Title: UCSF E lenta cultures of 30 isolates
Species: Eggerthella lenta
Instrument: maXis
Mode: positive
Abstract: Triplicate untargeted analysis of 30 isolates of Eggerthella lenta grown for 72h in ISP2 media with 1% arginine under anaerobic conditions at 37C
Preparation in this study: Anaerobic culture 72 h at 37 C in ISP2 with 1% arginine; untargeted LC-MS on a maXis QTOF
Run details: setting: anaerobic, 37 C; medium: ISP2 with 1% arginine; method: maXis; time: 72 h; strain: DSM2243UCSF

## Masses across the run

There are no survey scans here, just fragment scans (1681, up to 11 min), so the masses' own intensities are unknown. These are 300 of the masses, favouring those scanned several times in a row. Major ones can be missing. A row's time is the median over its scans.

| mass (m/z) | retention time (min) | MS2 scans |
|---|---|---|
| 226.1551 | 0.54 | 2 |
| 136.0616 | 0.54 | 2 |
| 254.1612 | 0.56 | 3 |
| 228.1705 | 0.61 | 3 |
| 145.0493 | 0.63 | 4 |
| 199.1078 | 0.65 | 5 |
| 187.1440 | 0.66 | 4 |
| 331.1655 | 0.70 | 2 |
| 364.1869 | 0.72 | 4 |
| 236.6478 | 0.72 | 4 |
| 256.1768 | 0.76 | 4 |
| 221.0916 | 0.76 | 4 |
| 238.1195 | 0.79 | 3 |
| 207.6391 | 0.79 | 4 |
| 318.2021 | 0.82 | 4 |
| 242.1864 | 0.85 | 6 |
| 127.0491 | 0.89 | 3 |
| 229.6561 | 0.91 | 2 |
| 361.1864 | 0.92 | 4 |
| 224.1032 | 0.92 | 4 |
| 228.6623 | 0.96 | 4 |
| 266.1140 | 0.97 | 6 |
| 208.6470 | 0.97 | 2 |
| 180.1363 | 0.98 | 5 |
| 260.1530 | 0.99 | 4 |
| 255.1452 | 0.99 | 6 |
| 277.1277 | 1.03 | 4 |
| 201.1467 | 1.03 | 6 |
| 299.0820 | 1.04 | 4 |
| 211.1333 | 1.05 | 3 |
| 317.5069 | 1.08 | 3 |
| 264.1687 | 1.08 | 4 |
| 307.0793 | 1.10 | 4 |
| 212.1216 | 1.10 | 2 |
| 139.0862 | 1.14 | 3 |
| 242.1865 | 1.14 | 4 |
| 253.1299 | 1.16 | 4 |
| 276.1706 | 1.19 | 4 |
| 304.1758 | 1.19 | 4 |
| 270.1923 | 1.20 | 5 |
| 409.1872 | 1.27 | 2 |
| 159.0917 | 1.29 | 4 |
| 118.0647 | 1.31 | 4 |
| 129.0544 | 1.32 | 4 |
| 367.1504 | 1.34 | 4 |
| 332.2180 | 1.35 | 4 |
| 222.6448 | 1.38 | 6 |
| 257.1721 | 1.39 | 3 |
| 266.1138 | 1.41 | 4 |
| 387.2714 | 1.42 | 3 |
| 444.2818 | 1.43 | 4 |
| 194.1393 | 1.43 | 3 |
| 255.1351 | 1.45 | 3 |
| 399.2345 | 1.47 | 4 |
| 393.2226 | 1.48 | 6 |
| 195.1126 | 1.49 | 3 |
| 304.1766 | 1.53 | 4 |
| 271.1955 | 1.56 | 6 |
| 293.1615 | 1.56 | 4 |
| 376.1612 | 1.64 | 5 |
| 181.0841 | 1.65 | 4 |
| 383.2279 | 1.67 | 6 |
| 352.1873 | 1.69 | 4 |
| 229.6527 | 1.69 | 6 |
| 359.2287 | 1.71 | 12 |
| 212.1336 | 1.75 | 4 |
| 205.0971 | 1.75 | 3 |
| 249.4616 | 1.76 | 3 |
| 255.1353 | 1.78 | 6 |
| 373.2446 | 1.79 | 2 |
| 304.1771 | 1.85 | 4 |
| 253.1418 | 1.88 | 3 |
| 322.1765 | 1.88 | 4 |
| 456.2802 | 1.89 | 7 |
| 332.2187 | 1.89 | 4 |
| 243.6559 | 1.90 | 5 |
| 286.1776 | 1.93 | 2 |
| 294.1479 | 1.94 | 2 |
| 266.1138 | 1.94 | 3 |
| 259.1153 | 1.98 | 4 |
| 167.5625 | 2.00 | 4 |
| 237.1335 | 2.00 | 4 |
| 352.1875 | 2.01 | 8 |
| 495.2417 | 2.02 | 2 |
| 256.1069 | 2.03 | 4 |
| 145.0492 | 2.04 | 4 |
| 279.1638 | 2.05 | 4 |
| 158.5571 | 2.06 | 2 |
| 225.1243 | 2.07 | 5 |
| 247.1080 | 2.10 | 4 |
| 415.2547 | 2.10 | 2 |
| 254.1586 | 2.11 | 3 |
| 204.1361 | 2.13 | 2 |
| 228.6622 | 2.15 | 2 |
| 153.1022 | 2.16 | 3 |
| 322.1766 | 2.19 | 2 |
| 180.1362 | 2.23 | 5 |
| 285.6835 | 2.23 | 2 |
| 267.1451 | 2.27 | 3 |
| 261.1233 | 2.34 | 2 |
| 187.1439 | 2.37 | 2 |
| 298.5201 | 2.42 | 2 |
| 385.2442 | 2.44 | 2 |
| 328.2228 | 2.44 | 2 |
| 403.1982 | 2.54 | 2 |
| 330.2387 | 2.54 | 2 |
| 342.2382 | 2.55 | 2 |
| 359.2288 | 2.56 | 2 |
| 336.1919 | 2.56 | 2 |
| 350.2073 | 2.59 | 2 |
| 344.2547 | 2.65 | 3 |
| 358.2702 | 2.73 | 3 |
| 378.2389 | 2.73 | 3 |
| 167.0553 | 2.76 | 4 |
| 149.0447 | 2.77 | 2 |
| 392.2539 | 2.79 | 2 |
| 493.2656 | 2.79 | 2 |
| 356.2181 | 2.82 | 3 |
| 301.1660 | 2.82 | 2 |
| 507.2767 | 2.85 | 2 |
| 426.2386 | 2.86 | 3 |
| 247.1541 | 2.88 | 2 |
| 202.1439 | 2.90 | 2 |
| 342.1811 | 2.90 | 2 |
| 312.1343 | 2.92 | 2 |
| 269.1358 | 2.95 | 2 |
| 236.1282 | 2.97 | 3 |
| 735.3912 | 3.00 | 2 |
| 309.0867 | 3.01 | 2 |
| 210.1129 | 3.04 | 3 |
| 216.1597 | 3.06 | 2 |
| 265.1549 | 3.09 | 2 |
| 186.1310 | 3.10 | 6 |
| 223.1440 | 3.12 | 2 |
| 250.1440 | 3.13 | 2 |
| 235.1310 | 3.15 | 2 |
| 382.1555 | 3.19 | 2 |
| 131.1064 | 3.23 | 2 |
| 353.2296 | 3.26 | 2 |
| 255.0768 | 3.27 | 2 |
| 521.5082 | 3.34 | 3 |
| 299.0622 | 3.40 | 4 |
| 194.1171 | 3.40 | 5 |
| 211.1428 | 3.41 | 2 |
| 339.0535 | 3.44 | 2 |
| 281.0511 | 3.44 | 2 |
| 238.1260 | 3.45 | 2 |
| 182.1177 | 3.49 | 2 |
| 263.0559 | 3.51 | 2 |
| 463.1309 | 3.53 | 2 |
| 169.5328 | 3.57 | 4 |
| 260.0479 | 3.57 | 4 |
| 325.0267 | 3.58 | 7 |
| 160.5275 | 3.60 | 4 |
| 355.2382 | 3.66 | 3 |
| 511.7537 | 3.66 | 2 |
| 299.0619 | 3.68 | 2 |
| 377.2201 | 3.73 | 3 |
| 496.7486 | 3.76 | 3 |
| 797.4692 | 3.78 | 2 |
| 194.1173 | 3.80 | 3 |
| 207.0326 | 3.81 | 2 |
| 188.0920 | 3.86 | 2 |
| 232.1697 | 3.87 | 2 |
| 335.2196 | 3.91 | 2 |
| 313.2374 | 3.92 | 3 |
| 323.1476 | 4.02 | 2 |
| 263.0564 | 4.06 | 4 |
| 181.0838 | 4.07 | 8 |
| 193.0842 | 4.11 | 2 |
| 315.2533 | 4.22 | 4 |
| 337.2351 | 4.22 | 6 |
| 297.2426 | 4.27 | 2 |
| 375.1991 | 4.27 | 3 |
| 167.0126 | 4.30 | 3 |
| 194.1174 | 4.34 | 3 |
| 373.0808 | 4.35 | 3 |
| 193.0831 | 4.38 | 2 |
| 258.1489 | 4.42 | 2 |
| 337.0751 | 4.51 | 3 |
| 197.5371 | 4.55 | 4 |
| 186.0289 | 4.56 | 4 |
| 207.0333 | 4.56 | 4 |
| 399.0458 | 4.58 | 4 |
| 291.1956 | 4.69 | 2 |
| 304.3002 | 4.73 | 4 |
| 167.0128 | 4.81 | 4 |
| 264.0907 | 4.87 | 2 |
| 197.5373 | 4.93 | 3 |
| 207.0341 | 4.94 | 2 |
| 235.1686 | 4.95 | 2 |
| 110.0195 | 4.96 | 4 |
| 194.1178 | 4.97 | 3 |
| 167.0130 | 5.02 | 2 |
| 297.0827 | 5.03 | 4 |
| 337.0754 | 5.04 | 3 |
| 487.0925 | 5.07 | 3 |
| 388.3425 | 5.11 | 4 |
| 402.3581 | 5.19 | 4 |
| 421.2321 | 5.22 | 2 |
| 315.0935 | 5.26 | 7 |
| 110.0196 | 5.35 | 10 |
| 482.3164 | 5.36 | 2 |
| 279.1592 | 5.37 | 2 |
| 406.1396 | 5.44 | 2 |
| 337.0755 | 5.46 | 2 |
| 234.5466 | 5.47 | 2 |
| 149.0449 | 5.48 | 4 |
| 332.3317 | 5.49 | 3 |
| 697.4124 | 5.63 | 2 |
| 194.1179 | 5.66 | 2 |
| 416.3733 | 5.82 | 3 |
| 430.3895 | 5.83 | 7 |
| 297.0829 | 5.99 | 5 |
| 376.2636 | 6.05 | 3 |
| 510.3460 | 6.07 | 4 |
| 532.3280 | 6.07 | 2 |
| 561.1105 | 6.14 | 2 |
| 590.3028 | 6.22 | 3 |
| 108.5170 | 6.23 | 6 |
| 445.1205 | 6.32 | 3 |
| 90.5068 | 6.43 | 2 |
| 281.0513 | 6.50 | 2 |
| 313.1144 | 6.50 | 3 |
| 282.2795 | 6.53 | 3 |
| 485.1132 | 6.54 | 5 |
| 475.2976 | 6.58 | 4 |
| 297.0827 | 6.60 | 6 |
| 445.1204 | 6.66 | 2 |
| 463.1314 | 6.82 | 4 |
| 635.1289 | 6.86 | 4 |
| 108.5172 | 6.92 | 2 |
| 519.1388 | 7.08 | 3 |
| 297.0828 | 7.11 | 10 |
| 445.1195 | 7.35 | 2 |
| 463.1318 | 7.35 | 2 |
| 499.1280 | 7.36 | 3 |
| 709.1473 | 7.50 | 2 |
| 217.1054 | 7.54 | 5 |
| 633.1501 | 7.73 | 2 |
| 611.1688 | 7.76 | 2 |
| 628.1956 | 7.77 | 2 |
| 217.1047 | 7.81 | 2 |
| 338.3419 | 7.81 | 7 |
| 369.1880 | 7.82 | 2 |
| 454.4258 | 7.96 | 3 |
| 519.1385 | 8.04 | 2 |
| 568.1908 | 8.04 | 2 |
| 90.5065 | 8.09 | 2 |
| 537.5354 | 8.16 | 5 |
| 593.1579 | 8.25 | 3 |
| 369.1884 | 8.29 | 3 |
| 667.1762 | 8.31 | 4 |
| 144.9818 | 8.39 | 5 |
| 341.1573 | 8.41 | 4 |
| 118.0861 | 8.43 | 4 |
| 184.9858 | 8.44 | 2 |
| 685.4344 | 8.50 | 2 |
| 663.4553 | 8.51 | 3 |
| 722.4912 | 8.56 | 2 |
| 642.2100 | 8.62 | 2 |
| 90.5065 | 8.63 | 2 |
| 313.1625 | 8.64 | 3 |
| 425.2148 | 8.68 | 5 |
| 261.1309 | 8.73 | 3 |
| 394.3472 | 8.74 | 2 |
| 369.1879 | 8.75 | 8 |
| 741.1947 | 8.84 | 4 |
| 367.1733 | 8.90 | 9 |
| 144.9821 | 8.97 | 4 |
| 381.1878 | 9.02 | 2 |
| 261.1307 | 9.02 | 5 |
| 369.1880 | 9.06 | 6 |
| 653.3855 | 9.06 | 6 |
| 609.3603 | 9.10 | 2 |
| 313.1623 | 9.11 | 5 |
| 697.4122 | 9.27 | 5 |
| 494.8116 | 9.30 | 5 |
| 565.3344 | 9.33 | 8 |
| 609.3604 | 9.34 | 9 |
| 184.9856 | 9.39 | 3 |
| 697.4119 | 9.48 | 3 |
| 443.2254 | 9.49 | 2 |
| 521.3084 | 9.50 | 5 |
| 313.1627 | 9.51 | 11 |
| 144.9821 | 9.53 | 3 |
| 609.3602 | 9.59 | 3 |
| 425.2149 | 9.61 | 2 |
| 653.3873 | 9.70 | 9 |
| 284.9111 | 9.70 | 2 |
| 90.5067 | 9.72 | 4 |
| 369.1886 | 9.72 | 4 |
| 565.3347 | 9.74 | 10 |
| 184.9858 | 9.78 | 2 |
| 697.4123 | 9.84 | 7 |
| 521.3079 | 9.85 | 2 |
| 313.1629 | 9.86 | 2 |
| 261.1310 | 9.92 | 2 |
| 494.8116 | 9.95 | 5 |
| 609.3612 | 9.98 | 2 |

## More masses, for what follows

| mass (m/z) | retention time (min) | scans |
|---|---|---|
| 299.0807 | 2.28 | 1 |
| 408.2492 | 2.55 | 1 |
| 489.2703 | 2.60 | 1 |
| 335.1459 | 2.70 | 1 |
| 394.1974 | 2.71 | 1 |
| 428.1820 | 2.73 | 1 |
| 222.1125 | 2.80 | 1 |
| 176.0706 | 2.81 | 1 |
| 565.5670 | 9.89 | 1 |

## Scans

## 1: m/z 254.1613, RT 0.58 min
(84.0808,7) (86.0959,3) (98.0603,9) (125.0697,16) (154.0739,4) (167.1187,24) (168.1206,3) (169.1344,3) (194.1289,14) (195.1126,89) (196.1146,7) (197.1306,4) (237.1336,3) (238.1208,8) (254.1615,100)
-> Tentatively Verpacamide A, NC(N)=NCCCC1NC(=O)C2CCCN2C1=O or a related isomer (C11H19N5O2, [M+H]+). Class: Carboxylic acids and derivatives.
Fragment ions: 84.0808 = C5H10N+ | 98.0603 = C5H8NO+ | 167.1187 = C9H15N2O+ (loss of C2H5N3O) | 194.1289 = C10H16N3O+ (loss of CH4N2O) | 195.1126 = C10H15N2O2+ (loss of CH5N3) | 254.1615 = C11H20N5O2+ precursor

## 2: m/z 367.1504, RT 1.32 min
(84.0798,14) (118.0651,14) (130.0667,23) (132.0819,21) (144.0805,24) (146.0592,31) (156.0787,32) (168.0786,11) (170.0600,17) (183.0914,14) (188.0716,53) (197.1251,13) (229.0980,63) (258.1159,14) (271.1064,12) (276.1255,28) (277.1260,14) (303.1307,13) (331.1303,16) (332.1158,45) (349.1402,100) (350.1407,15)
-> [M+H]+ of C17H22N2O7; probably 1-beta-D-Glucopyranosyl-L-tryptophan, NC(Cc1cn(C2OC(CO)C(O)C(O)C2O)c2ccccc12)C(=O)O or a near isomer.
Fragment ions: 118.0651 = C8H8N+ | 132.0819 = C9H10N+ | 144.0805 = C10H10N+ | 168.0786 = C9H12O3+• | 170.0600 = C11H8NO+ | 183.0914 = C12H11N2+ | 188.0716 = C11H10NO2+ | 229.0980 = C13H13N2O2+ | 271.1064 = C12H17NO6+• | 303.1307 = C13H21NO7+• | 331.1303 = C17H19N2O5+ (loss of 2 H2O) | 349.1402 = C17H21N2O6+ (loss of H2O)

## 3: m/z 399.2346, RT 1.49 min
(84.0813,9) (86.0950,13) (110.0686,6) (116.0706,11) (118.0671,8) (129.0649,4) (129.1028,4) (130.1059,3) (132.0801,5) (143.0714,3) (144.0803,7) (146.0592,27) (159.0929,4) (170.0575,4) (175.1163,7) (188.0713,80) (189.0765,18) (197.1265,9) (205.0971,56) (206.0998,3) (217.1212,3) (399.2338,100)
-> Tentatively Pyroglutamylisoleucylarginine, CCC(C)C(NC(=O)C1CCC(=O)N1)C(=O)NC(CCCN=C(N)N)C(=O)O or a related isomer (C17H30N6O5, [M+H]+).
Fragment ions: 84.0813 = C5H10N+ | 116.0706 = C5H10NO2+ | 129.1028 = C6H13N2O+ | 132.0801 = C9H10N+ | 144.0803 = C10H10N+ | 146.0592 = C7H6N4+• | 159.0929 = C10H11N2+ | 188.0713 = C11H10NO2+ | 197.1265 = C8H15N5O+• | 205.0971 = C11H13N2O2+ | 399.2338 = C17H31N6O5+ precursor

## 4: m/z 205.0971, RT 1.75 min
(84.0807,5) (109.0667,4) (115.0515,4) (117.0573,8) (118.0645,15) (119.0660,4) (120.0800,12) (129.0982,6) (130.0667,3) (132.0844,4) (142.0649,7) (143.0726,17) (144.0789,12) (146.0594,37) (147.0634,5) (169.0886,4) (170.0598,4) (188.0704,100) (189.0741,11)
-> [M+H]+ of C11H12N2O2. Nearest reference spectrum Tryptophan, NC(Cc1c[nH]c2ccccc12)C(=O)O; the fit is partial, so an isomer is as likely. Could also be O=C(O)CNCc1c[nH]c2ccccc12. (Organoheterocyclic compounds / Indoles and derivatives).
Fragment ions: 118.0645 = C8H8N+ (loss of C3H5NO2) | 142.0649 = C10H8N+ (loss of CH5NO2) | 143.0726 = C10H9N+• | 146.0594 = C9H8NO+ (loss of C2H5NO) | 170.0598 = C11H8NO+ (loss of H2O + NH3) | 188.0704 = C11H10NO2+ (loss of NH3)

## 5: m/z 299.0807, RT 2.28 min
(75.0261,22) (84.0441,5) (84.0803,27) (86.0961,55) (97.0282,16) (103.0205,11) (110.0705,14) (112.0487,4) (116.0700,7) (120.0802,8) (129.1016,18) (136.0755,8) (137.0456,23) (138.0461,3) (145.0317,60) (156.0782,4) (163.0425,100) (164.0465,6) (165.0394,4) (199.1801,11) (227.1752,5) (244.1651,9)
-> [M+H]+ of C11H14N4O4S, probably 5'-Methylthioinosine, CSCC1OC(n2cnc3c(=O)[nH]cnc32)C(O)C1O.
Fragment ions: 75.0261 = C3H7S+ | 84.0441 = C4H6NO+ | 84.0803 = C5H10N+ | 86.0961 = C5H12N+ | 97.0282 = C5H5O2+ | 103.0205 = C4H7OS+ | 110.0705 = C5H8N3+ | 116.0700 = C5H10NO2+ | 120.0802 = C8H10N+ | 136.0755 = C8H10NO+ | 137.0456 = C5H5N4O+ from *n1cnc2c(=O)[nH]cnc21 | 145.0317 = C6H9O2S+ | 163.0425 = C6H11O3S+ from *C1OC(CSC)C(O)C1O
Structure candidates for C11H14N4O4S [M+H]+, most likely first: 5'-Methylthioinosine, CSCC1OC(n2cnc3c(=O)[nH]cnc32)C(O)C1O: 0.75 | other: 0.25

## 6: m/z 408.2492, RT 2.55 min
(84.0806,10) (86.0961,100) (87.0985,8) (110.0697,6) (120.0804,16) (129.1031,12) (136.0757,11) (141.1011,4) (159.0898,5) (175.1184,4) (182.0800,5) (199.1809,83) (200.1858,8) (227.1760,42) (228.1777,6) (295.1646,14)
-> [M+H]+ of C21H33N3O5; probably Leu-Leu-Tyr, CC(C)CC(N)C(=O)NC(CC(C)C)C(=O)NC(Cc1ccc(O)cc1)C(=O)O or a near isomer.
Fragment ions: 84.0806 = C5H10N+ | 86.0961 = C5H12N+ | 120.0804 = C8H10N+ | 129.1031 = C6H13N2O+ | 136.0757 = C8H10NO+ | 199.1809 = C11H23N2O+ | 227.1760 = C12H23N2O2+ | 295.1646 = C15H23N2O4+
Structure candidates for C21H33N3O5 [M+H]+, most likely first: Leu-Leu-Tyr, CC(C)CC(N)C(=O)NC(CC(C)C)C(=O)NC(Cc1ccc(O)cc1)C(=O)O: 0.07 | Leu-Ile-Tyr, CCC(C)C(NC(=O)C(N)CC(C)C)C(=O)NC(Cc1ccc(O)cc1)C(=O)O: 0.05 | Ile-Leu-Tyr, CCC(C)C(N)C(=O)NC(CC(C)C)C(=O)NC(Cc1ccc(O)cc1)C(=O)O: 0.03 | other: 0.85

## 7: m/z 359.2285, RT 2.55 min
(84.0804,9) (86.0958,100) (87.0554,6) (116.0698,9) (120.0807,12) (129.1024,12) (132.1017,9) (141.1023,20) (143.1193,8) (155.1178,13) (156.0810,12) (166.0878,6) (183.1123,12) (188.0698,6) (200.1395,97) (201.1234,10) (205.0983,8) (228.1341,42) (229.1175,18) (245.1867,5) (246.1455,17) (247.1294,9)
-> Tentatively Leu-Asn-Ile, CCC(C)C(NC(=O)C(CC(N)=O)NC(=O)C(N)CC(C)C)C(=O)O or a related isomer (C16H30N4O5, [M+H]+).
Fragment ions: 84.0804 = C5H10N+ | 86.0958 = C5H12N+ | 87.0554 = C3H7N2O+ | 120.0807 = C8H10N+ | 129.1024 = C6H13N2O+ | 132.1017 = C6H14NO2+ | 141.1023 = C7H13N2O+ | 155.1178 = C8H15N2O+ | 156.0810 = C11H10N+ | 183.1123 = C9H15N2O2+ | 200.1395 = C9H18N3O2+ | 201.1234 = C9H17N2O3+ | 228.1341 = C10H18N3O3+ | 229.1175 = C10H17N2O4+ | 245.1867 = C12H25N2O3+ | 246.1455 = C10H20N3O4+ | 247.1294 = C10H19N2O5+

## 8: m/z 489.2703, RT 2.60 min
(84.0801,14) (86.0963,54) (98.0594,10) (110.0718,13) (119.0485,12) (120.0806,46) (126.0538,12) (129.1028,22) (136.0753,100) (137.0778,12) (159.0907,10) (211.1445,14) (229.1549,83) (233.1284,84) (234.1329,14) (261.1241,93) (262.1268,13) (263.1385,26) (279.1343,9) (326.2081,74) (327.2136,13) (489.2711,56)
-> Tentatively CC(C)CC(N)C(=O)N1CCCC1C(=O)NC(Cc1ccc(O)cc1)C(=O)N1CCCC1C(=O)O or a related isomer (C25H36N4O6, [M+H]+). Class: Polypeptides.
Fragment ions: 84.0801 = C5H10N+ | 86.0963 = C5H12N+ | 98.0594 = C5H8NO+ | 110.0718 = C5H8N3+ | 119.0485 = C8H7O+ | 120.0806 = C8H10N+ | 126.0538 = C4H6N4O+• | 129.1028 = C6H13N2O+ | 136.0753 = C8H10NO+ | 211.1445 = C11H19N2O2+ | 229.1549 = C11H21N2O3+ | 233.1284 = C13H17N2O2+ | 261.1241 = C14H17N2O3+ | 263.1385 = C14H19N2O3+ | 279.1343 = C14H19N2O4+ | 326.2081 = C16H28N3O4+ | 489.2711 = C25H37N4O6+ precursor

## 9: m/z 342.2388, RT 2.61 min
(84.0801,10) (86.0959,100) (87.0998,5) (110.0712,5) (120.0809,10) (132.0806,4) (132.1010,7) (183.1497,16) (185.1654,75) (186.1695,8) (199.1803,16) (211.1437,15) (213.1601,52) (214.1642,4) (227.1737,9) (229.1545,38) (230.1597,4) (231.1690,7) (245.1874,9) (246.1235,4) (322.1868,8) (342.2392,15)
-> Tentatively diprotin A, CCC(C)C(N)C(=O)N1CCCC1C(=O)NC(C(=O)O)C(C)CC or a related isomer (C17H31N3O4, [M+H]+). Class: Carboxylic acids and derivatives.
Fragment ions: 84.0801 = C5H10N+ | 86.0959 = C5H12N+ | 110.0712 = C5H8N3+ | 120.0809 = C8H10N+ | 132.0806 = C9H10N+ | 183.1497 = C10H19N2O+ | 185.1654 = C10H21N2O+ | 199.1803 = C11H23N2O+ | 211.1437 = C11H19N2O2+ | 213.1601 = C11H21N2O2+ | 229.1545 = C11H21N2O3+ | 245.1874 = C12H25N2O3+ (loss of C5H7NO) | 342.2392 = C17H32N3O4+ precursor
Structure candidates for C17H31N3O4 [M+H]+, most likely first: diprotin A, CCC(C)C(N)C(=O)N1CCCC1C(=O)NC(C(=O)O)C(C)CC: 0.15 | other: 0.85

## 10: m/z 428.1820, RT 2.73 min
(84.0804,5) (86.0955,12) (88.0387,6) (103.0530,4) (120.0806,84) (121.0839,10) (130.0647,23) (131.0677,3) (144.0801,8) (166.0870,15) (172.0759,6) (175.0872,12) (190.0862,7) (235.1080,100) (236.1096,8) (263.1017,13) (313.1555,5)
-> [M+H]+ of C22H25N3O6; probably Asp-Phe-Phe, NC(CC(=O)O)C(=O)NC(Cc1ccccc1)C(=O)NC(Cc1ccccc1)C(=O)O or a near isomer. Class: Polypeptides.
Fragment ions: 84.0804 = C5H10N+ | 88.0387 = C3H6NO2+ | 120.0806 = C8H10N+ | 130.0647 = C9H8N+ | 144.0801 = C10H10N+ | 166.0870 = C9H12NO2+ | 172.0759 = C11H10NO+ | 175.0872 = C10H11N2O+ | 190.0862 = C11H12NO2+ | 235.1080 = C12H15N2O3+ | 263.1017 = C13H15N2O4+ | 313.1555 = C18H21N2O3+

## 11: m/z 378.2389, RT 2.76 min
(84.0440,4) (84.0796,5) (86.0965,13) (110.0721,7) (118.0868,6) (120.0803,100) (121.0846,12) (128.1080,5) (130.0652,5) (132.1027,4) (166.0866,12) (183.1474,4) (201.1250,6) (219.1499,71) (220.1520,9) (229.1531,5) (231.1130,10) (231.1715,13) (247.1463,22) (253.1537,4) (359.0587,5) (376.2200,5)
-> Tentatively Phe-Leu-Val, CC(C)CC(NC(=O)C(N)Cc1ccccc1)C(=O)NC(C(=O)O)C(C)C or a related isomer (C20H31N3O4, [M+H]+).
Fragment ions: 84.0440 = C4H6NO+ | 86.0965 = C5H12N+ | 110.0721 = C5H8N3+ | 118.0868 = C5H12NO2+ | 120.0803 = C8H10N+ | 128.1080 = C7H14NO+ | 130.0652 = C9H8N+ | 166.0866 = C9H12NO2+ | 201.1250 = C9H17N2O3+ | 219.1499 = C13H19N2O+ | 231.1130 = C13H15N2O2+ | 231.1715 = C11H23N2O3+ | 253.1537 = C13H21N2O3+

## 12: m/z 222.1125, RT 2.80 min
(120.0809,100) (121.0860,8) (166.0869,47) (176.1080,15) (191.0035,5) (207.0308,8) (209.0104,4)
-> [M+H]+ of C12H15NO3, probably 3-phenyl-2-(propanoylamino)propanoic acid, CCC(=O)NC(Cc1ccccc1)C(=O)O. Class: Carboxylic acids and derivatives.
Fragment ions: 120.0809 = C8H10N+ phenylalanine immonium | 166.0869 = C9H12NO2+ from *NC(Cc1ccccc1)C(=O)O | 176.1080 = C11H14NO+ (loss of CH2O2)
Structure candidates for C12H15NO3 [M+H]+, most likely first: 3-phenyl-2-(propanoylamino)propanoic acid, CCC(=O)NC(Cc1ccccc1)C(=O)O: 0.71 | other: 0.29

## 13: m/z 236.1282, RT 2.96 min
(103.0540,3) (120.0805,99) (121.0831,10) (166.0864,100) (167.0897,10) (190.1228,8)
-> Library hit: Phe-C4:0; C13H17NO3; [M+H]+; CCCC(=O)NC(Cc1ccccc1)C(=O)O.
Fragment ions: 103.0540 = C8H7+ | 120.0805 = C8H10N+ phenylalanine immonium | 166.0864 = C9H12NO2+ from *NC(Cc1ccccc1)C(=O)O | 190.1228 = C12H16NO+ (loss of CH2O2)

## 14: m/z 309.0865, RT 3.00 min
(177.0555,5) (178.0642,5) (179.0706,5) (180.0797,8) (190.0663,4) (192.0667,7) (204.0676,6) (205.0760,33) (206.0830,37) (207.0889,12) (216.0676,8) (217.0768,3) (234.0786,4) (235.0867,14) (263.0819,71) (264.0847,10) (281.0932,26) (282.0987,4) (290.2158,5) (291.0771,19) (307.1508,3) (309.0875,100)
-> Tentatively Flazin, O=C(O)c1cc2c([nH]c3ccccc32)c(-c2ccc(CO)o2)n1 (C17H12N2O4, [M+H]+).
Fragment ions: 177.0555 = C10H9O3+ | 190.0663 = C14H8N+ | 205.0760 = C14H9N2+ | 206.0830 = C14H10N2+• | 216.0676 = C15H8N2+• | 217.0768 = C15H9N2+ (loss of C2H4O4) | 235.0867 = C15H11N2O+ (loss of C2H2O3) | 263.0819 = C16H11N2O2+ (loss of CH2O2) | 281.0932 = C16H13N2O3+ (loss of CO) | 291.0771 = C17H11N2O3+ (loss of H2O) | 309.0875 = C17H13N2O4+ precursor
Structure candidates for C17H12N2O4 [M+H]+, most likely first: Flazin, O=C(O)c1cc2c([nH]c3ccccc32)c(-c2ccc(CO)o2)n1: 0.51 | O=C1c2ncccc2-c2[nH]c(=O)c3cc(CO)c(CO)cc3c21: 0.03 | other: 0.46

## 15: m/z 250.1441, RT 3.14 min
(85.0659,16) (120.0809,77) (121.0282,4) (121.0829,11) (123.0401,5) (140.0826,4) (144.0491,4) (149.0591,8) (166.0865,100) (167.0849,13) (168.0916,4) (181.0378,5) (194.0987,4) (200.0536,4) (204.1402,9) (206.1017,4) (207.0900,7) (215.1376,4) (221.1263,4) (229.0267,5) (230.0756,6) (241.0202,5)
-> Formula C14H19NO3, ion [M+H]+. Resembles 2-pentanamido-3-phenylpropanoic acid (CCCCC(=O)NC(Cc1ccccc1)C(=O)O) but not peak for peak; possibly an isomer.
Fragment ions: 85.0659 = C5H9O+ | 120.0809 = C8H10N+ | 149.0591 = C9H9O2+ | 166.0865 = C9H12NO2+ (loss of C5H8O) | 167.0849 = C13H11+

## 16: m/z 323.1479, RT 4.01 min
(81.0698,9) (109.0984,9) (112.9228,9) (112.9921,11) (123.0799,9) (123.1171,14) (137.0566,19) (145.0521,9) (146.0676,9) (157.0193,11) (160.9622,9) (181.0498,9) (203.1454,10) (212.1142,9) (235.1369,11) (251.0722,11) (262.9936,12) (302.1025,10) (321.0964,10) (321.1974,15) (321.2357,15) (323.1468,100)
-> Tentatively Azapropazone, CCCC1C(=O)N2C(N(C)C)=Nc3ccc(C)cc3N2C1=O (C16H20N4O2, [M+Na]+).

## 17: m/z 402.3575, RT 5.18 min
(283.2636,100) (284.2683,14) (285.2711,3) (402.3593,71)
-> [M]+ of C23H48NO4; probably 2-hexadecanoyloxyethyl-bis(2-hydroxyethyl)-methylazanium, CCCCCCCCCCCCCCCC(=O)OCC[N+](C)(CCO)CCO or a near isomer.
Fragment ions: 283.2636 = C18H35O2+ | 402.3593 = C23H48NO4+ precursor

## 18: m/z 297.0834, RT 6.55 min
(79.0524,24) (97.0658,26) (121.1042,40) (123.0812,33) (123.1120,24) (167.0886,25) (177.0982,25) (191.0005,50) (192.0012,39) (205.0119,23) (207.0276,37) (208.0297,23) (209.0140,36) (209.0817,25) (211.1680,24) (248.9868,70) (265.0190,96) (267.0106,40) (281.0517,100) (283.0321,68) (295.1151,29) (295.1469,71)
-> Tentatively Fluzinamide, CNC(=O)N1CC(Oc2cccc(C(F)(F)F)c2)C1 (C12H13F3N2O2, [M+Na]+). Much of the strong signal is not assigned to this ion.

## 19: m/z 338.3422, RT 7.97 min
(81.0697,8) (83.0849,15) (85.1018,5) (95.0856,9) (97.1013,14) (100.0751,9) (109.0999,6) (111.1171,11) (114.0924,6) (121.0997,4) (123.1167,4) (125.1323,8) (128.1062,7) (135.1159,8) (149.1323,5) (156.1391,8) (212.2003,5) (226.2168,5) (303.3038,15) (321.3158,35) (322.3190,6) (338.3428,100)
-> Lipid FA 22:1 amide (C22H43NO, [M+H]+), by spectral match. Belongs to fatty acid amide.
Fragment ions: 81.0697 = C6H9+ | 83.0849 = C6H11+ | 85.1018 = C6H13+ | 95.0856 = C7H11+ | 97.1013 = C7H13+ | 100.0751 = C5H10NO+ | 111.1171 = C8H15+ | 114.0924 = C6H12NO+ | 123.1167 = C9H15+ | 125.1323 = C9H17+ | 128.1062 = C7H14NO+ | 149.1323 = C11H17+ | 156.1391 = C9H18NO+ | 212.2003 = C13H26NO+ | 226.2168 = C14H28NO+ | 303.3038 = C22H39+ (loss of H2O + NH3) | 321.3158 = C22H41O+ (loss of NH3) | 338.3428 = C22H44NO+ precursor

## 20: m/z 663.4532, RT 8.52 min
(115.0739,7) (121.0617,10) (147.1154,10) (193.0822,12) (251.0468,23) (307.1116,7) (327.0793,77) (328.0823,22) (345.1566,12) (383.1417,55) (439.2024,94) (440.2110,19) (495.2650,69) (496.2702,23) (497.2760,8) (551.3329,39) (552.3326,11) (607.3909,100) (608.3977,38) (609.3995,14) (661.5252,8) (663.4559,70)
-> Formula C42H63O4P, ion [M+H]+. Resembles Tris(2,4-di-tert-butylphenyl)phosphate (CC(C)(C)c1ccc(OP(=O)(Oc2ccc(C(C)(C)C)cc2C(C)(C)C)Oc2ccc(C(C)(C)C)cc2C(C)(C)C)c(C(C)(C)C)c1) but not peak for peak; possibly an isomer. Compound class: Organic acids and derivatives > Organic phosphoric acids and derivatives.
Fragment ions: 383.1417 = C22H24O4P+ | 439.2024 = C26H32O4P+ | 440.2110 = C26H33O4P+• | 495.2650 = C30H40O4P+ | 551.3329 = C34H48O4P+ | 607.3909 = C38H56O4P+ (loss of C4H8) | 608.3977 = C38H57O4P+• | 663.4559 = C42H64O4P+ precursor

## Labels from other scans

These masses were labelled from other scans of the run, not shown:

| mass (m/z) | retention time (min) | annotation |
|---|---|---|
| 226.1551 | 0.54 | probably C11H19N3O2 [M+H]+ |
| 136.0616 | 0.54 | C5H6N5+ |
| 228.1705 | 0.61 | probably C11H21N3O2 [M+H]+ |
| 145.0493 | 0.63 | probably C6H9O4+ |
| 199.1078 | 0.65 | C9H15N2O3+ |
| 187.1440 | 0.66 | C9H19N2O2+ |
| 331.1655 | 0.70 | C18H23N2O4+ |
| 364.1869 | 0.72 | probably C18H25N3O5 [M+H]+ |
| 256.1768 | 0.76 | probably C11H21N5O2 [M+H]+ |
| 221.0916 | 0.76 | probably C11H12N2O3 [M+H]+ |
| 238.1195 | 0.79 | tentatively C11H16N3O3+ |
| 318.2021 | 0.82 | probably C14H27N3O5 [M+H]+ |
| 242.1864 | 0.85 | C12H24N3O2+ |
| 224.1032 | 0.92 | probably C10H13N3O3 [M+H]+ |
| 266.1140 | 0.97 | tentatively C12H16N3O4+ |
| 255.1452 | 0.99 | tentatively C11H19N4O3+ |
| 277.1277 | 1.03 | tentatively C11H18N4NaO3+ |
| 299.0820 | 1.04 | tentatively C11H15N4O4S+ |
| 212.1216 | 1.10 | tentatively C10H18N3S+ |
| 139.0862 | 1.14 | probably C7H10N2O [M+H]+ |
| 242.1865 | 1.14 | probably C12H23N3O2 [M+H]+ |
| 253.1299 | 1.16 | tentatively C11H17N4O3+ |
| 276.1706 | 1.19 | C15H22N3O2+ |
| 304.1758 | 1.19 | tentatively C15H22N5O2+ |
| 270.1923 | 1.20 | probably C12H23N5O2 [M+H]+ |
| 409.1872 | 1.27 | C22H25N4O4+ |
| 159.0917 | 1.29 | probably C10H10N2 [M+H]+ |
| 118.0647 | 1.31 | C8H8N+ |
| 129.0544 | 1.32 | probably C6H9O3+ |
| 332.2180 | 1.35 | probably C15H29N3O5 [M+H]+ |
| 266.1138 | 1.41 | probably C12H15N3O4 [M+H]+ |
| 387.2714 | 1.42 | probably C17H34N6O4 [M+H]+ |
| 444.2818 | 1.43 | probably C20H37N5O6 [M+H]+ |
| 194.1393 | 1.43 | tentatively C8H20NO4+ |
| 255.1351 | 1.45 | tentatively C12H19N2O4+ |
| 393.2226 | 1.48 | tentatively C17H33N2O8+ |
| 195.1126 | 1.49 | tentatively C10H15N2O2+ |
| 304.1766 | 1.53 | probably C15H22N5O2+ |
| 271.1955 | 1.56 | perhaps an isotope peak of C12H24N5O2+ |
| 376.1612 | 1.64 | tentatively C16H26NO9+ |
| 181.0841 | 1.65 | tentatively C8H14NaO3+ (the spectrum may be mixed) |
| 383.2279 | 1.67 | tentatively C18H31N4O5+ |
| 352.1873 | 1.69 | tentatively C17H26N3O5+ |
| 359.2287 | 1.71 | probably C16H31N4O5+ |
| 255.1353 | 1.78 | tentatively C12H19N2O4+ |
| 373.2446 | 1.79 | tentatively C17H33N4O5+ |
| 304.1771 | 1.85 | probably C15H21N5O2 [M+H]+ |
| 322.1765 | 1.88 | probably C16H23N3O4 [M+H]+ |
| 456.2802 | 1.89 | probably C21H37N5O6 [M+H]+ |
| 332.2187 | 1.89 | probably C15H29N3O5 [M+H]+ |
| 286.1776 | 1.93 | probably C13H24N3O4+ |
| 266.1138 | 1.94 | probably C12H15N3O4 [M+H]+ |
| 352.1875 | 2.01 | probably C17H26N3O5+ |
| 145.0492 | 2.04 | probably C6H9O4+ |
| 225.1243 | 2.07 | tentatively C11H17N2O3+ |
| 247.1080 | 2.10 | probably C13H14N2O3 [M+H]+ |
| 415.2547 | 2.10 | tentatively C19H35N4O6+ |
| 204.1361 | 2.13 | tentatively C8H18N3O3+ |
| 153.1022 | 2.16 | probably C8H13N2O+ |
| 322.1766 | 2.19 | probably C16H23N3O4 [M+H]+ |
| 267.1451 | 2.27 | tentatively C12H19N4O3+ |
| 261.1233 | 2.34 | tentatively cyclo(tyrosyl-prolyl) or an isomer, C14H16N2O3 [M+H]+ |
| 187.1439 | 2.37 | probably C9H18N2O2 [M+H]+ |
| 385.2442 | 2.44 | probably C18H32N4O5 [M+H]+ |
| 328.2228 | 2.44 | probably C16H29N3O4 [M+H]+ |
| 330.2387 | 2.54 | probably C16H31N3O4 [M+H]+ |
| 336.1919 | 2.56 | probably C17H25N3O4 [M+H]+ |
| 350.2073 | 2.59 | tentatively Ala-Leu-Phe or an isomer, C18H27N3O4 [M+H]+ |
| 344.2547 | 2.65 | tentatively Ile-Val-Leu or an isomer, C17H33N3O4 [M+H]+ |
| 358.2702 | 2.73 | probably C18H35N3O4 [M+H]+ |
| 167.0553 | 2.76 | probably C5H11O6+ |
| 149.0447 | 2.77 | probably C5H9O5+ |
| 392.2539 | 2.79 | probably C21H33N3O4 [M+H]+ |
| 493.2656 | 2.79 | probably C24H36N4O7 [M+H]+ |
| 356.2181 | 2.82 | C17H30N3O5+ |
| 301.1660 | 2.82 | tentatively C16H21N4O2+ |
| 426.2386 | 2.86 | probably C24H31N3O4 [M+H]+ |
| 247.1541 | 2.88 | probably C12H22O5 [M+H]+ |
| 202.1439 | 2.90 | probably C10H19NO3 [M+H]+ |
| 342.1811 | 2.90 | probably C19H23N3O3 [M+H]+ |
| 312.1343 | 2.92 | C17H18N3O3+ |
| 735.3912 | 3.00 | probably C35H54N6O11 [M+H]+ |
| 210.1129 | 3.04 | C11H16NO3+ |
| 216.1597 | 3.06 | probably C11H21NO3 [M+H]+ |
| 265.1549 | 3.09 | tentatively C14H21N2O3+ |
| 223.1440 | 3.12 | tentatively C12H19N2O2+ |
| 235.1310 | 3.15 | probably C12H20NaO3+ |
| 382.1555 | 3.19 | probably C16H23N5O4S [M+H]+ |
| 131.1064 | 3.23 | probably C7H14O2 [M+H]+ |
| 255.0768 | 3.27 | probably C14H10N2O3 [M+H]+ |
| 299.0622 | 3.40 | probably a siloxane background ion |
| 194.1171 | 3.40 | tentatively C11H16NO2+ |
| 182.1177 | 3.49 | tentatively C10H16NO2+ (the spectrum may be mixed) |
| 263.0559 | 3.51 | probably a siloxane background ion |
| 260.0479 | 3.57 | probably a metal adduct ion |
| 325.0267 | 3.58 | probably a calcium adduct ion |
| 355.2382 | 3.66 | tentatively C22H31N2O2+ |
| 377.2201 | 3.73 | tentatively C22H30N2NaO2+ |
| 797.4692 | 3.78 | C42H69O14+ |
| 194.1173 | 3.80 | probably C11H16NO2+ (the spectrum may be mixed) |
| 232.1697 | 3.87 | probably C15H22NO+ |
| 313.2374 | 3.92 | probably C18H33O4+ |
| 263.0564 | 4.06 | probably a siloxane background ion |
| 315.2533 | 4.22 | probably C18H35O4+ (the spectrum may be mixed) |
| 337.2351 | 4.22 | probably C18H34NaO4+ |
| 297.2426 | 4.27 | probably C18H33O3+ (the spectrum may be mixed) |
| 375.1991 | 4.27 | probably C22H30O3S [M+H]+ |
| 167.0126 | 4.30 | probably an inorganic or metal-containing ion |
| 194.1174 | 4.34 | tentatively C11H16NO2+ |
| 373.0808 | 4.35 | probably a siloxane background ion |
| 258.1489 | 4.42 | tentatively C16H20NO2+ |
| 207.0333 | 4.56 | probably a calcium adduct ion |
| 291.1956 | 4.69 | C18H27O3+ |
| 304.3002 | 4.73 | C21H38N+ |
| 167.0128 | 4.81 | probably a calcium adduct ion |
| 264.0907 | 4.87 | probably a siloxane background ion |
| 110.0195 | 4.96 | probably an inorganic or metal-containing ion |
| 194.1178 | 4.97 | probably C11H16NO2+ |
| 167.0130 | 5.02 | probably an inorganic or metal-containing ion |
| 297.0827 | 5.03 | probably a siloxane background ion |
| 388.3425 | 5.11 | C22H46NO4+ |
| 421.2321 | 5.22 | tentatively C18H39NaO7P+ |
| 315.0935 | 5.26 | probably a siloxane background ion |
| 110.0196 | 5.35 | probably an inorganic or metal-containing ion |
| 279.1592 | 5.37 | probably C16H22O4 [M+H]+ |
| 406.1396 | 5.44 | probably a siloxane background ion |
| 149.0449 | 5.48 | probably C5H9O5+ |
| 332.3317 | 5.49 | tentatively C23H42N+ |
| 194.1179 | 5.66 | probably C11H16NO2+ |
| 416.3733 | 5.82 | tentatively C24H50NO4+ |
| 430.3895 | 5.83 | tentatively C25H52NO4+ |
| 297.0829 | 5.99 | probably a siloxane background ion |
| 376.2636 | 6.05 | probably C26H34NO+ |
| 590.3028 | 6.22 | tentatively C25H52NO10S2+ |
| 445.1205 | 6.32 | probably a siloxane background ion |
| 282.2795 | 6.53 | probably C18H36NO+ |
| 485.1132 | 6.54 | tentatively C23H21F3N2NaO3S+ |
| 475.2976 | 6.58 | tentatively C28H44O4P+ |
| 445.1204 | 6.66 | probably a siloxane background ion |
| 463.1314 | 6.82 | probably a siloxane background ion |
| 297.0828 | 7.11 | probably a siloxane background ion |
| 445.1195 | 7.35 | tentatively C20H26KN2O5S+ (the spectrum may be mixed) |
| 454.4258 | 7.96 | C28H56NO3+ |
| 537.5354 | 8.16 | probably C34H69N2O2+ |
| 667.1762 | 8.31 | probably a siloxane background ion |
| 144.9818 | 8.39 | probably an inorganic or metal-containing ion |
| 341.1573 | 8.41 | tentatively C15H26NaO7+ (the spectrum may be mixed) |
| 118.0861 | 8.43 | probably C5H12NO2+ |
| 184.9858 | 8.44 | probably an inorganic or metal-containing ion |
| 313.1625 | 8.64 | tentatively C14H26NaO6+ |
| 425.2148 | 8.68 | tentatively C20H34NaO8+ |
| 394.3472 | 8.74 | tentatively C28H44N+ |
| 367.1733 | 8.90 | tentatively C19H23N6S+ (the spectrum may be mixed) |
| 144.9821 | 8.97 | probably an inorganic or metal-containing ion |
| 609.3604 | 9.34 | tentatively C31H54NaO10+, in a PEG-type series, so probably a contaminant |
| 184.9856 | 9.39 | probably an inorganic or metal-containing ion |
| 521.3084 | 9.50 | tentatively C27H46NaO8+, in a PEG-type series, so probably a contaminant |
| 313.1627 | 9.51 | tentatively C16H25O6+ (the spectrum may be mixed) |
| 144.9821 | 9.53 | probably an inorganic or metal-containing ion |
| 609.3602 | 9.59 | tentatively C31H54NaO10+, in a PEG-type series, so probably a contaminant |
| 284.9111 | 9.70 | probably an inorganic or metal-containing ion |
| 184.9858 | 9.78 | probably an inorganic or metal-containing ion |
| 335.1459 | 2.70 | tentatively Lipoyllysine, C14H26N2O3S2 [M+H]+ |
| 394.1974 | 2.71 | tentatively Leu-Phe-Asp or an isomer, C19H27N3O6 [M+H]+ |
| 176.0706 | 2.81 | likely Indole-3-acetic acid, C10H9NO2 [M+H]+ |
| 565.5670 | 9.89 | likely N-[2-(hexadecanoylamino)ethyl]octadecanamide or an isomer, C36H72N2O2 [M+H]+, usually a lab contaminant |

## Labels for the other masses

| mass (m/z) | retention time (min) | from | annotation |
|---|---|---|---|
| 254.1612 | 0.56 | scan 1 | tentatively Verpacamide A or an isomer, C11H19N5O2 [M+H]+ |
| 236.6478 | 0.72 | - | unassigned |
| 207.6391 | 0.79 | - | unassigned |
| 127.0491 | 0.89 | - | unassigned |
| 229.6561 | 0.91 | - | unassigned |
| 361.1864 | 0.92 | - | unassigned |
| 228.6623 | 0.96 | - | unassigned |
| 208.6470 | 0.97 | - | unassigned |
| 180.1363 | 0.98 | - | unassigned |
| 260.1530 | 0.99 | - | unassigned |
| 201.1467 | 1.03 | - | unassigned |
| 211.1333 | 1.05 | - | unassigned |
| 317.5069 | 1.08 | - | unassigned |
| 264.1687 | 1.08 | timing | probably [M+Na]+ of the molecule that gives 242.1865 (C12H23N3O2) |
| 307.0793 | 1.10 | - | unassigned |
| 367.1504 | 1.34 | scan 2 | likely 1-beta-D-Glucopyranosyl-L-tryptophan or an isomer, C17H22N2O7 [M+H]+ |
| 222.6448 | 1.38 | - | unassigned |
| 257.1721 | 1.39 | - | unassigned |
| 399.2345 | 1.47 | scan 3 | tentatively Pyroglutamylisoleucylarginine or an isomer, C17H30N6O5 [M+H]+ |
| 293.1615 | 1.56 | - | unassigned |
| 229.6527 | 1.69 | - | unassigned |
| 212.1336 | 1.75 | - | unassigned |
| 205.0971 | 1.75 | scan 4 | tentatively Tryptophan or an isomer, C11H12N2O2 [M+H]+ |
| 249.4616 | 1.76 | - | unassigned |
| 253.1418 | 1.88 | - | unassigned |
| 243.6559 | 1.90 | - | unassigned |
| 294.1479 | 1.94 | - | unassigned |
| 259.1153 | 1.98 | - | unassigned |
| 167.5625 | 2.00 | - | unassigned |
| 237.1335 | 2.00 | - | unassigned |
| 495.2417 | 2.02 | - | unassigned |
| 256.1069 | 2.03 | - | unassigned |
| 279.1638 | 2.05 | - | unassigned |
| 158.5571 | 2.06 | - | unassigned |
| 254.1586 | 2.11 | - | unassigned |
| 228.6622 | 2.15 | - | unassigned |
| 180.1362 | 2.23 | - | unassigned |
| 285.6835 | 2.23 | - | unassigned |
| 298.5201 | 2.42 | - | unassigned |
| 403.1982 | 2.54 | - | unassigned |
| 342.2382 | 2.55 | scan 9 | tentatively diprotin A or an isomer, C17H31N3O4 [M+H]+ |
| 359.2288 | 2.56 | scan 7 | tentatively Leu-Asn-Ile or an isomer, C16H30N4O5 [M+H]+ |
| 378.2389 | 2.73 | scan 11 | tentatively Phe-Leu-Val or an isomer, C20H31N3O4 [M+H]+ |
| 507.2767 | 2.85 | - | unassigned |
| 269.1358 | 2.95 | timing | probably [M+Na]+ of the molecule that gives 247.1541 (C12H22O5) |
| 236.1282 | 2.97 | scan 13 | putatively Phe-C4:0, C13H17NO3 [M+H]+ |
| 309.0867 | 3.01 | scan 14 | tentatively Flazin, C17H12N2O4 [M+H]+ |
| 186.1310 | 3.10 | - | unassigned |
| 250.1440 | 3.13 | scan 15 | tentatively 2-pentanamido-3-phenylpropanoic acid or an isomer, C14H19NO3 [M+H]+ |
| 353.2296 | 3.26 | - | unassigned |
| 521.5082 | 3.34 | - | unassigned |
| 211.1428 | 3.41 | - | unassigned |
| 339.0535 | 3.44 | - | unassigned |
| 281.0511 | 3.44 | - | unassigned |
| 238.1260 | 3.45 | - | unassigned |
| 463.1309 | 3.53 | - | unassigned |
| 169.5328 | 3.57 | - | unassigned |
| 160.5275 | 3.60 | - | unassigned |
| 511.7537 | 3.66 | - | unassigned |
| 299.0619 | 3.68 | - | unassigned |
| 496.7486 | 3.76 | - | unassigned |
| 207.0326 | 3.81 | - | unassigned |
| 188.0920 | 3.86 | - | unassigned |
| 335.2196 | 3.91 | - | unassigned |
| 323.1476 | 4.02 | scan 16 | tentatively Azapropazone, C16H20N4O2 [M+Na]+ |
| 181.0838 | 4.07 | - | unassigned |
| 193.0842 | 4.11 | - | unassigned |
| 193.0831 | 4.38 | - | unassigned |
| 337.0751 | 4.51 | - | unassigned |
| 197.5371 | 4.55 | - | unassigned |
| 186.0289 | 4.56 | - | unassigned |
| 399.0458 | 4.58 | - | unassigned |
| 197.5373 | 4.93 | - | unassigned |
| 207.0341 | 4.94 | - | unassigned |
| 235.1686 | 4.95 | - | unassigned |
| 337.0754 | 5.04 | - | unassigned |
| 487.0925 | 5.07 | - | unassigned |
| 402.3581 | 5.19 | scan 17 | likely 2-hexadecanoyloxyethyl-bis(2-hydroxyethyl)-methylazanium or an isomer, C23H48NO4 [M]+, usually a lab contaminant |
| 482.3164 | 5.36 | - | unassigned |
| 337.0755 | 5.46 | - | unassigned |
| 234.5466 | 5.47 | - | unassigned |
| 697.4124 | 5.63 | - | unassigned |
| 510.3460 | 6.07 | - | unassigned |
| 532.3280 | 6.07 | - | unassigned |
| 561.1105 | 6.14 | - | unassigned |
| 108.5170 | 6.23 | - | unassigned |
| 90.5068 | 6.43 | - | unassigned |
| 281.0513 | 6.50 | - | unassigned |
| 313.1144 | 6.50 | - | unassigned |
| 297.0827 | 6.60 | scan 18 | tentatively Fluzinamide, C12H13F3N2O2 [M+Na]+ (the spectrum may be mixed) |
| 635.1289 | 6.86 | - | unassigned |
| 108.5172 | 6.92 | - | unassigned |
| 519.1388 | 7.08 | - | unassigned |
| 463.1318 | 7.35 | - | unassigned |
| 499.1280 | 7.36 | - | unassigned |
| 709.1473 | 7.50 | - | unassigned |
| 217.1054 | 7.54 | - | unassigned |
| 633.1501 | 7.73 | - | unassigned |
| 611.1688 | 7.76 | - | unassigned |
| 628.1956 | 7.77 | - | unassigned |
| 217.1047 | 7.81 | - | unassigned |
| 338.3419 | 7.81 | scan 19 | putatively FA 22:1 amide, C22H43NO [M+H]+, usually a lab contaminant |
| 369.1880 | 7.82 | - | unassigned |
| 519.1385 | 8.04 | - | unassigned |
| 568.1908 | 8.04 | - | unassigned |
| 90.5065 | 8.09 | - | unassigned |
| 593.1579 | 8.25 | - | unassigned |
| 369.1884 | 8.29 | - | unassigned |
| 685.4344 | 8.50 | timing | probably [M+Na]+ of the molecule that gives 663.4553 (tentatively Tris(2,4-di-tert-butylphenyl)phosphate or an isomer), usually a lab contaminant |
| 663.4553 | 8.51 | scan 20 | tentatively Tris(2,4-di-tert-butylphenyl)phosphate or an isomer, C42H63O4P [M+H]+, usually a lab contaminant |
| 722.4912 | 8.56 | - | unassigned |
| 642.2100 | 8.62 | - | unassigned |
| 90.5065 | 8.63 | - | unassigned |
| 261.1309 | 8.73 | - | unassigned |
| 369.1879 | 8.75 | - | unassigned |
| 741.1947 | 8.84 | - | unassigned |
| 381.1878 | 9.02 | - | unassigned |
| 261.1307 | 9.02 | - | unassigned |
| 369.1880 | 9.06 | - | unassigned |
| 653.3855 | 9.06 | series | likely a PEG-type polymer or detergent, in a series with steps of C2H4O |
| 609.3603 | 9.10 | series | likely a PEG-type polymer or detergent, in a series with steps of C2H4O |
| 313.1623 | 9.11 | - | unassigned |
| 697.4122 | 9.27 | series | likely a PEG-type polymer or detergent, in a series with steps of C2H4O |
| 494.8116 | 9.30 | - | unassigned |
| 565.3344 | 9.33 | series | likely a PEG-type polymer or detergent, in a series with steps of C2H4O |
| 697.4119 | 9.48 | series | likely a PEG-type polymer or detergent, in a series with steps of C2H4O |
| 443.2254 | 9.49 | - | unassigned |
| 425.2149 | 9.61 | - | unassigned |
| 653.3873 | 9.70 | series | likely a PEG-type polymer or detergent, in a series with steps of C2H4O |
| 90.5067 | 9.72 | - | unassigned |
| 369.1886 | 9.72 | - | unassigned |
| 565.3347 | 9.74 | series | likely a PEG-type polymer or detergent, in a series with steps of C2H4O |
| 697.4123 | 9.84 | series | likely a PEG-type polymer or detergent, in a series with steps of C2H4O |
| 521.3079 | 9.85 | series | likely a PEG-type polymer or detergent, in a series with steps of C2H4O |
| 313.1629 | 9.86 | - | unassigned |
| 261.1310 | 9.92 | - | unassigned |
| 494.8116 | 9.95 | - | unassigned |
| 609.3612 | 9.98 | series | likely a PEG-type polymer or detergent, in a series with steps of C2H4O |
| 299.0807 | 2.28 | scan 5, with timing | likely 5'-Methylthioinosine, C11H14N4O4S [M+H]+, though it may just be [M+K]+ of the molecule that gives 261.1233 (tentatively cyclo(tyrosyl-prolyl) or an isomer) |
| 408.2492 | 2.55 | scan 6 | likely Leu-Leu-Tyr or an isomer, C21H33N3O5 [M+H]+ |
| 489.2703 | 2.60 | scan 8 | tentatively CC(C)CC(N)C(=O)N1CCCC1C(=O)NC(Cc1ccc(O)cc1)C(=O)N1CCCC1C(=O)O or an isomer, C25H36N4O6 [M+H]+ |
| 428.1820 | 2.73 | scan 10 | likely Asp-Phe-Phe or an isomer, C22H25N3O6 [M+H]+ |
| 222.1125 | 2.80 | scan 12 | likely 3-phenyl-2-(propanoylamino)propanoic acid, C12H15NO3 [M+H]+ |

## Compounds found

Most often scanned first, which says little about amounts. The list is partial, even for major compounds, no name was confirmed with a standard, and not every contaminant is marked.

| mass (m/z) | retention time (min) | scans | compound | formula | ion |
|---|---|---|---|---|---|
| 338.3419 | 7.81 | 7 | putatively FA 22:1 amide, usually a lab contaminant | C22H43NO | [M+H]+ |
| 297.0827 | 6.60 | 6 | tentatively Fluzinamide (the spectrum may be mixed) | C12H13F3N2O2 | [M+Na]+ |
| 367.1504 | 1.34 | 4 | likely 1-beta-D-Glucopyranosyl-L-tryptophan or an isomer | C17H22N2O7 | [M+H]+ |
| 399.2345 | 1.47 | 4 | tentatively Pyroglutamylisoleucylarginine or an isomer | C17H30N6O5 | [M+H]+ |
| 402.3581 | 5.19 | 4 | likely 2-hexadecanoyloxyethyl-bis(2-hydroxyethyl)-methylazanium or an isomer, usually a lab contaminant | C23H48NO4 | [M]+ |
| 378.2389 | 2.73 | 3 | tentatively Phe-Leu-Val or an isomer | C20H31N3O4 | [M+H]+ |
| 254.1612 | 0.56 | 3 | tentatively Verpacamide A or an isomer | C11H19N5O2 | [M+H]+ |
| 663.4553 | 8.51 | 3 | tentatively Tris(2,4-di-tert-butylphenyl)phosphate or an isomer, usually a lab contaminant | C42H63O4P | [M+H]+ |
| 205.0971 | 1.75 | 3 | tentatively Tryptophan or an isomer | C11H12N2O2 | [M+H]+ |
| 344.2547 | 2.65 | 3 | tentatively Ile-Val-Leu or an isomer | C17H33N3O4 | [M+H]+ |
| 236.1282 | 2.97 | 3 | putatively Phe-C4:0 | C13H17NO3 | [M+H]+ |
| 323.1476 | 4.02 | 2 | tentatively Azapropazone | C16H20N4O2 | [M+Na]+ |
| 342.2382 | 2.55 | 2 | tentatively diprotin A or an isomer | C17H31N3O4 | [M+H]+ |
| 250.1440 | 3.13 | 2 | tentatively 2-pentanamido-3-phenylpropanoic acid or an isomer | C14H19NO3 | [M+H]+ |
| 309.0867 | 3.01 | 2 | tentatively Flazin | C17H12N2O4 | [M+H]+ |
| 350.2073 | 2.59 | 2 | tentatively Ala-Leu-Phe or an isomer | C18H27N3O4 | [M+H]+ |
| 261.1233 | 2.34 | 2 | tentatively cyclo(tyrosyl-prolyl) or an isomer | C14H16N2O3 | [M+H]+ |
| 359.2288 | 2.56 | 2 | tentatively Leu-Asn-Ile or an isomer | C16H30N4O5 | [M+H]+ |
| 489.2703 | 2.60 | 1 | tentatively CC(C)CC(N)C(=O)N1CCCC1C(=O)NC(Cc1ccc(O)cc1)C(=O)N1CCCC1C(=O)O or an isomer | C25H36N4O6 | [M+H]+ |
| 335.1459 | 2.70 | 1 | tentatively Lipoyllysine | C14H26N2O3S2 | [M+H]+ |
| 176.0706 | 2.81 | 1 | likely Indole-3-acetic acid | C10H9NO2 | [M+H]+ |
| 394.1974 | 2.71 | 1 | tentatively Leu-Phe-Asp or an isomer | C19H27N3O6 | [M+H]+ |
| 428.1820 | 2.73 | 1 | likely Asp-Phe-Phe or an isomer | C22H25N3O6 | [M+H]+ |
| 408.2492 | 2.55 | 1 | likely Leu-Leu-Tyr or an isomer | C21H33N3O5 | [M+H]+ |
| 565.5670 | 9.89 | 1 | likely N-[2-(hexadecanoylamino)ethyl]octadecanamide or an isomer, usually a lab contaminant | C36H72N2O2 | [M+H]+ |
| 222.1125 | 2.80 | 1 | likely 3-phenyl-2-(propanoylamino)propanoic acid | C12H15NO3 | [M+H]+ |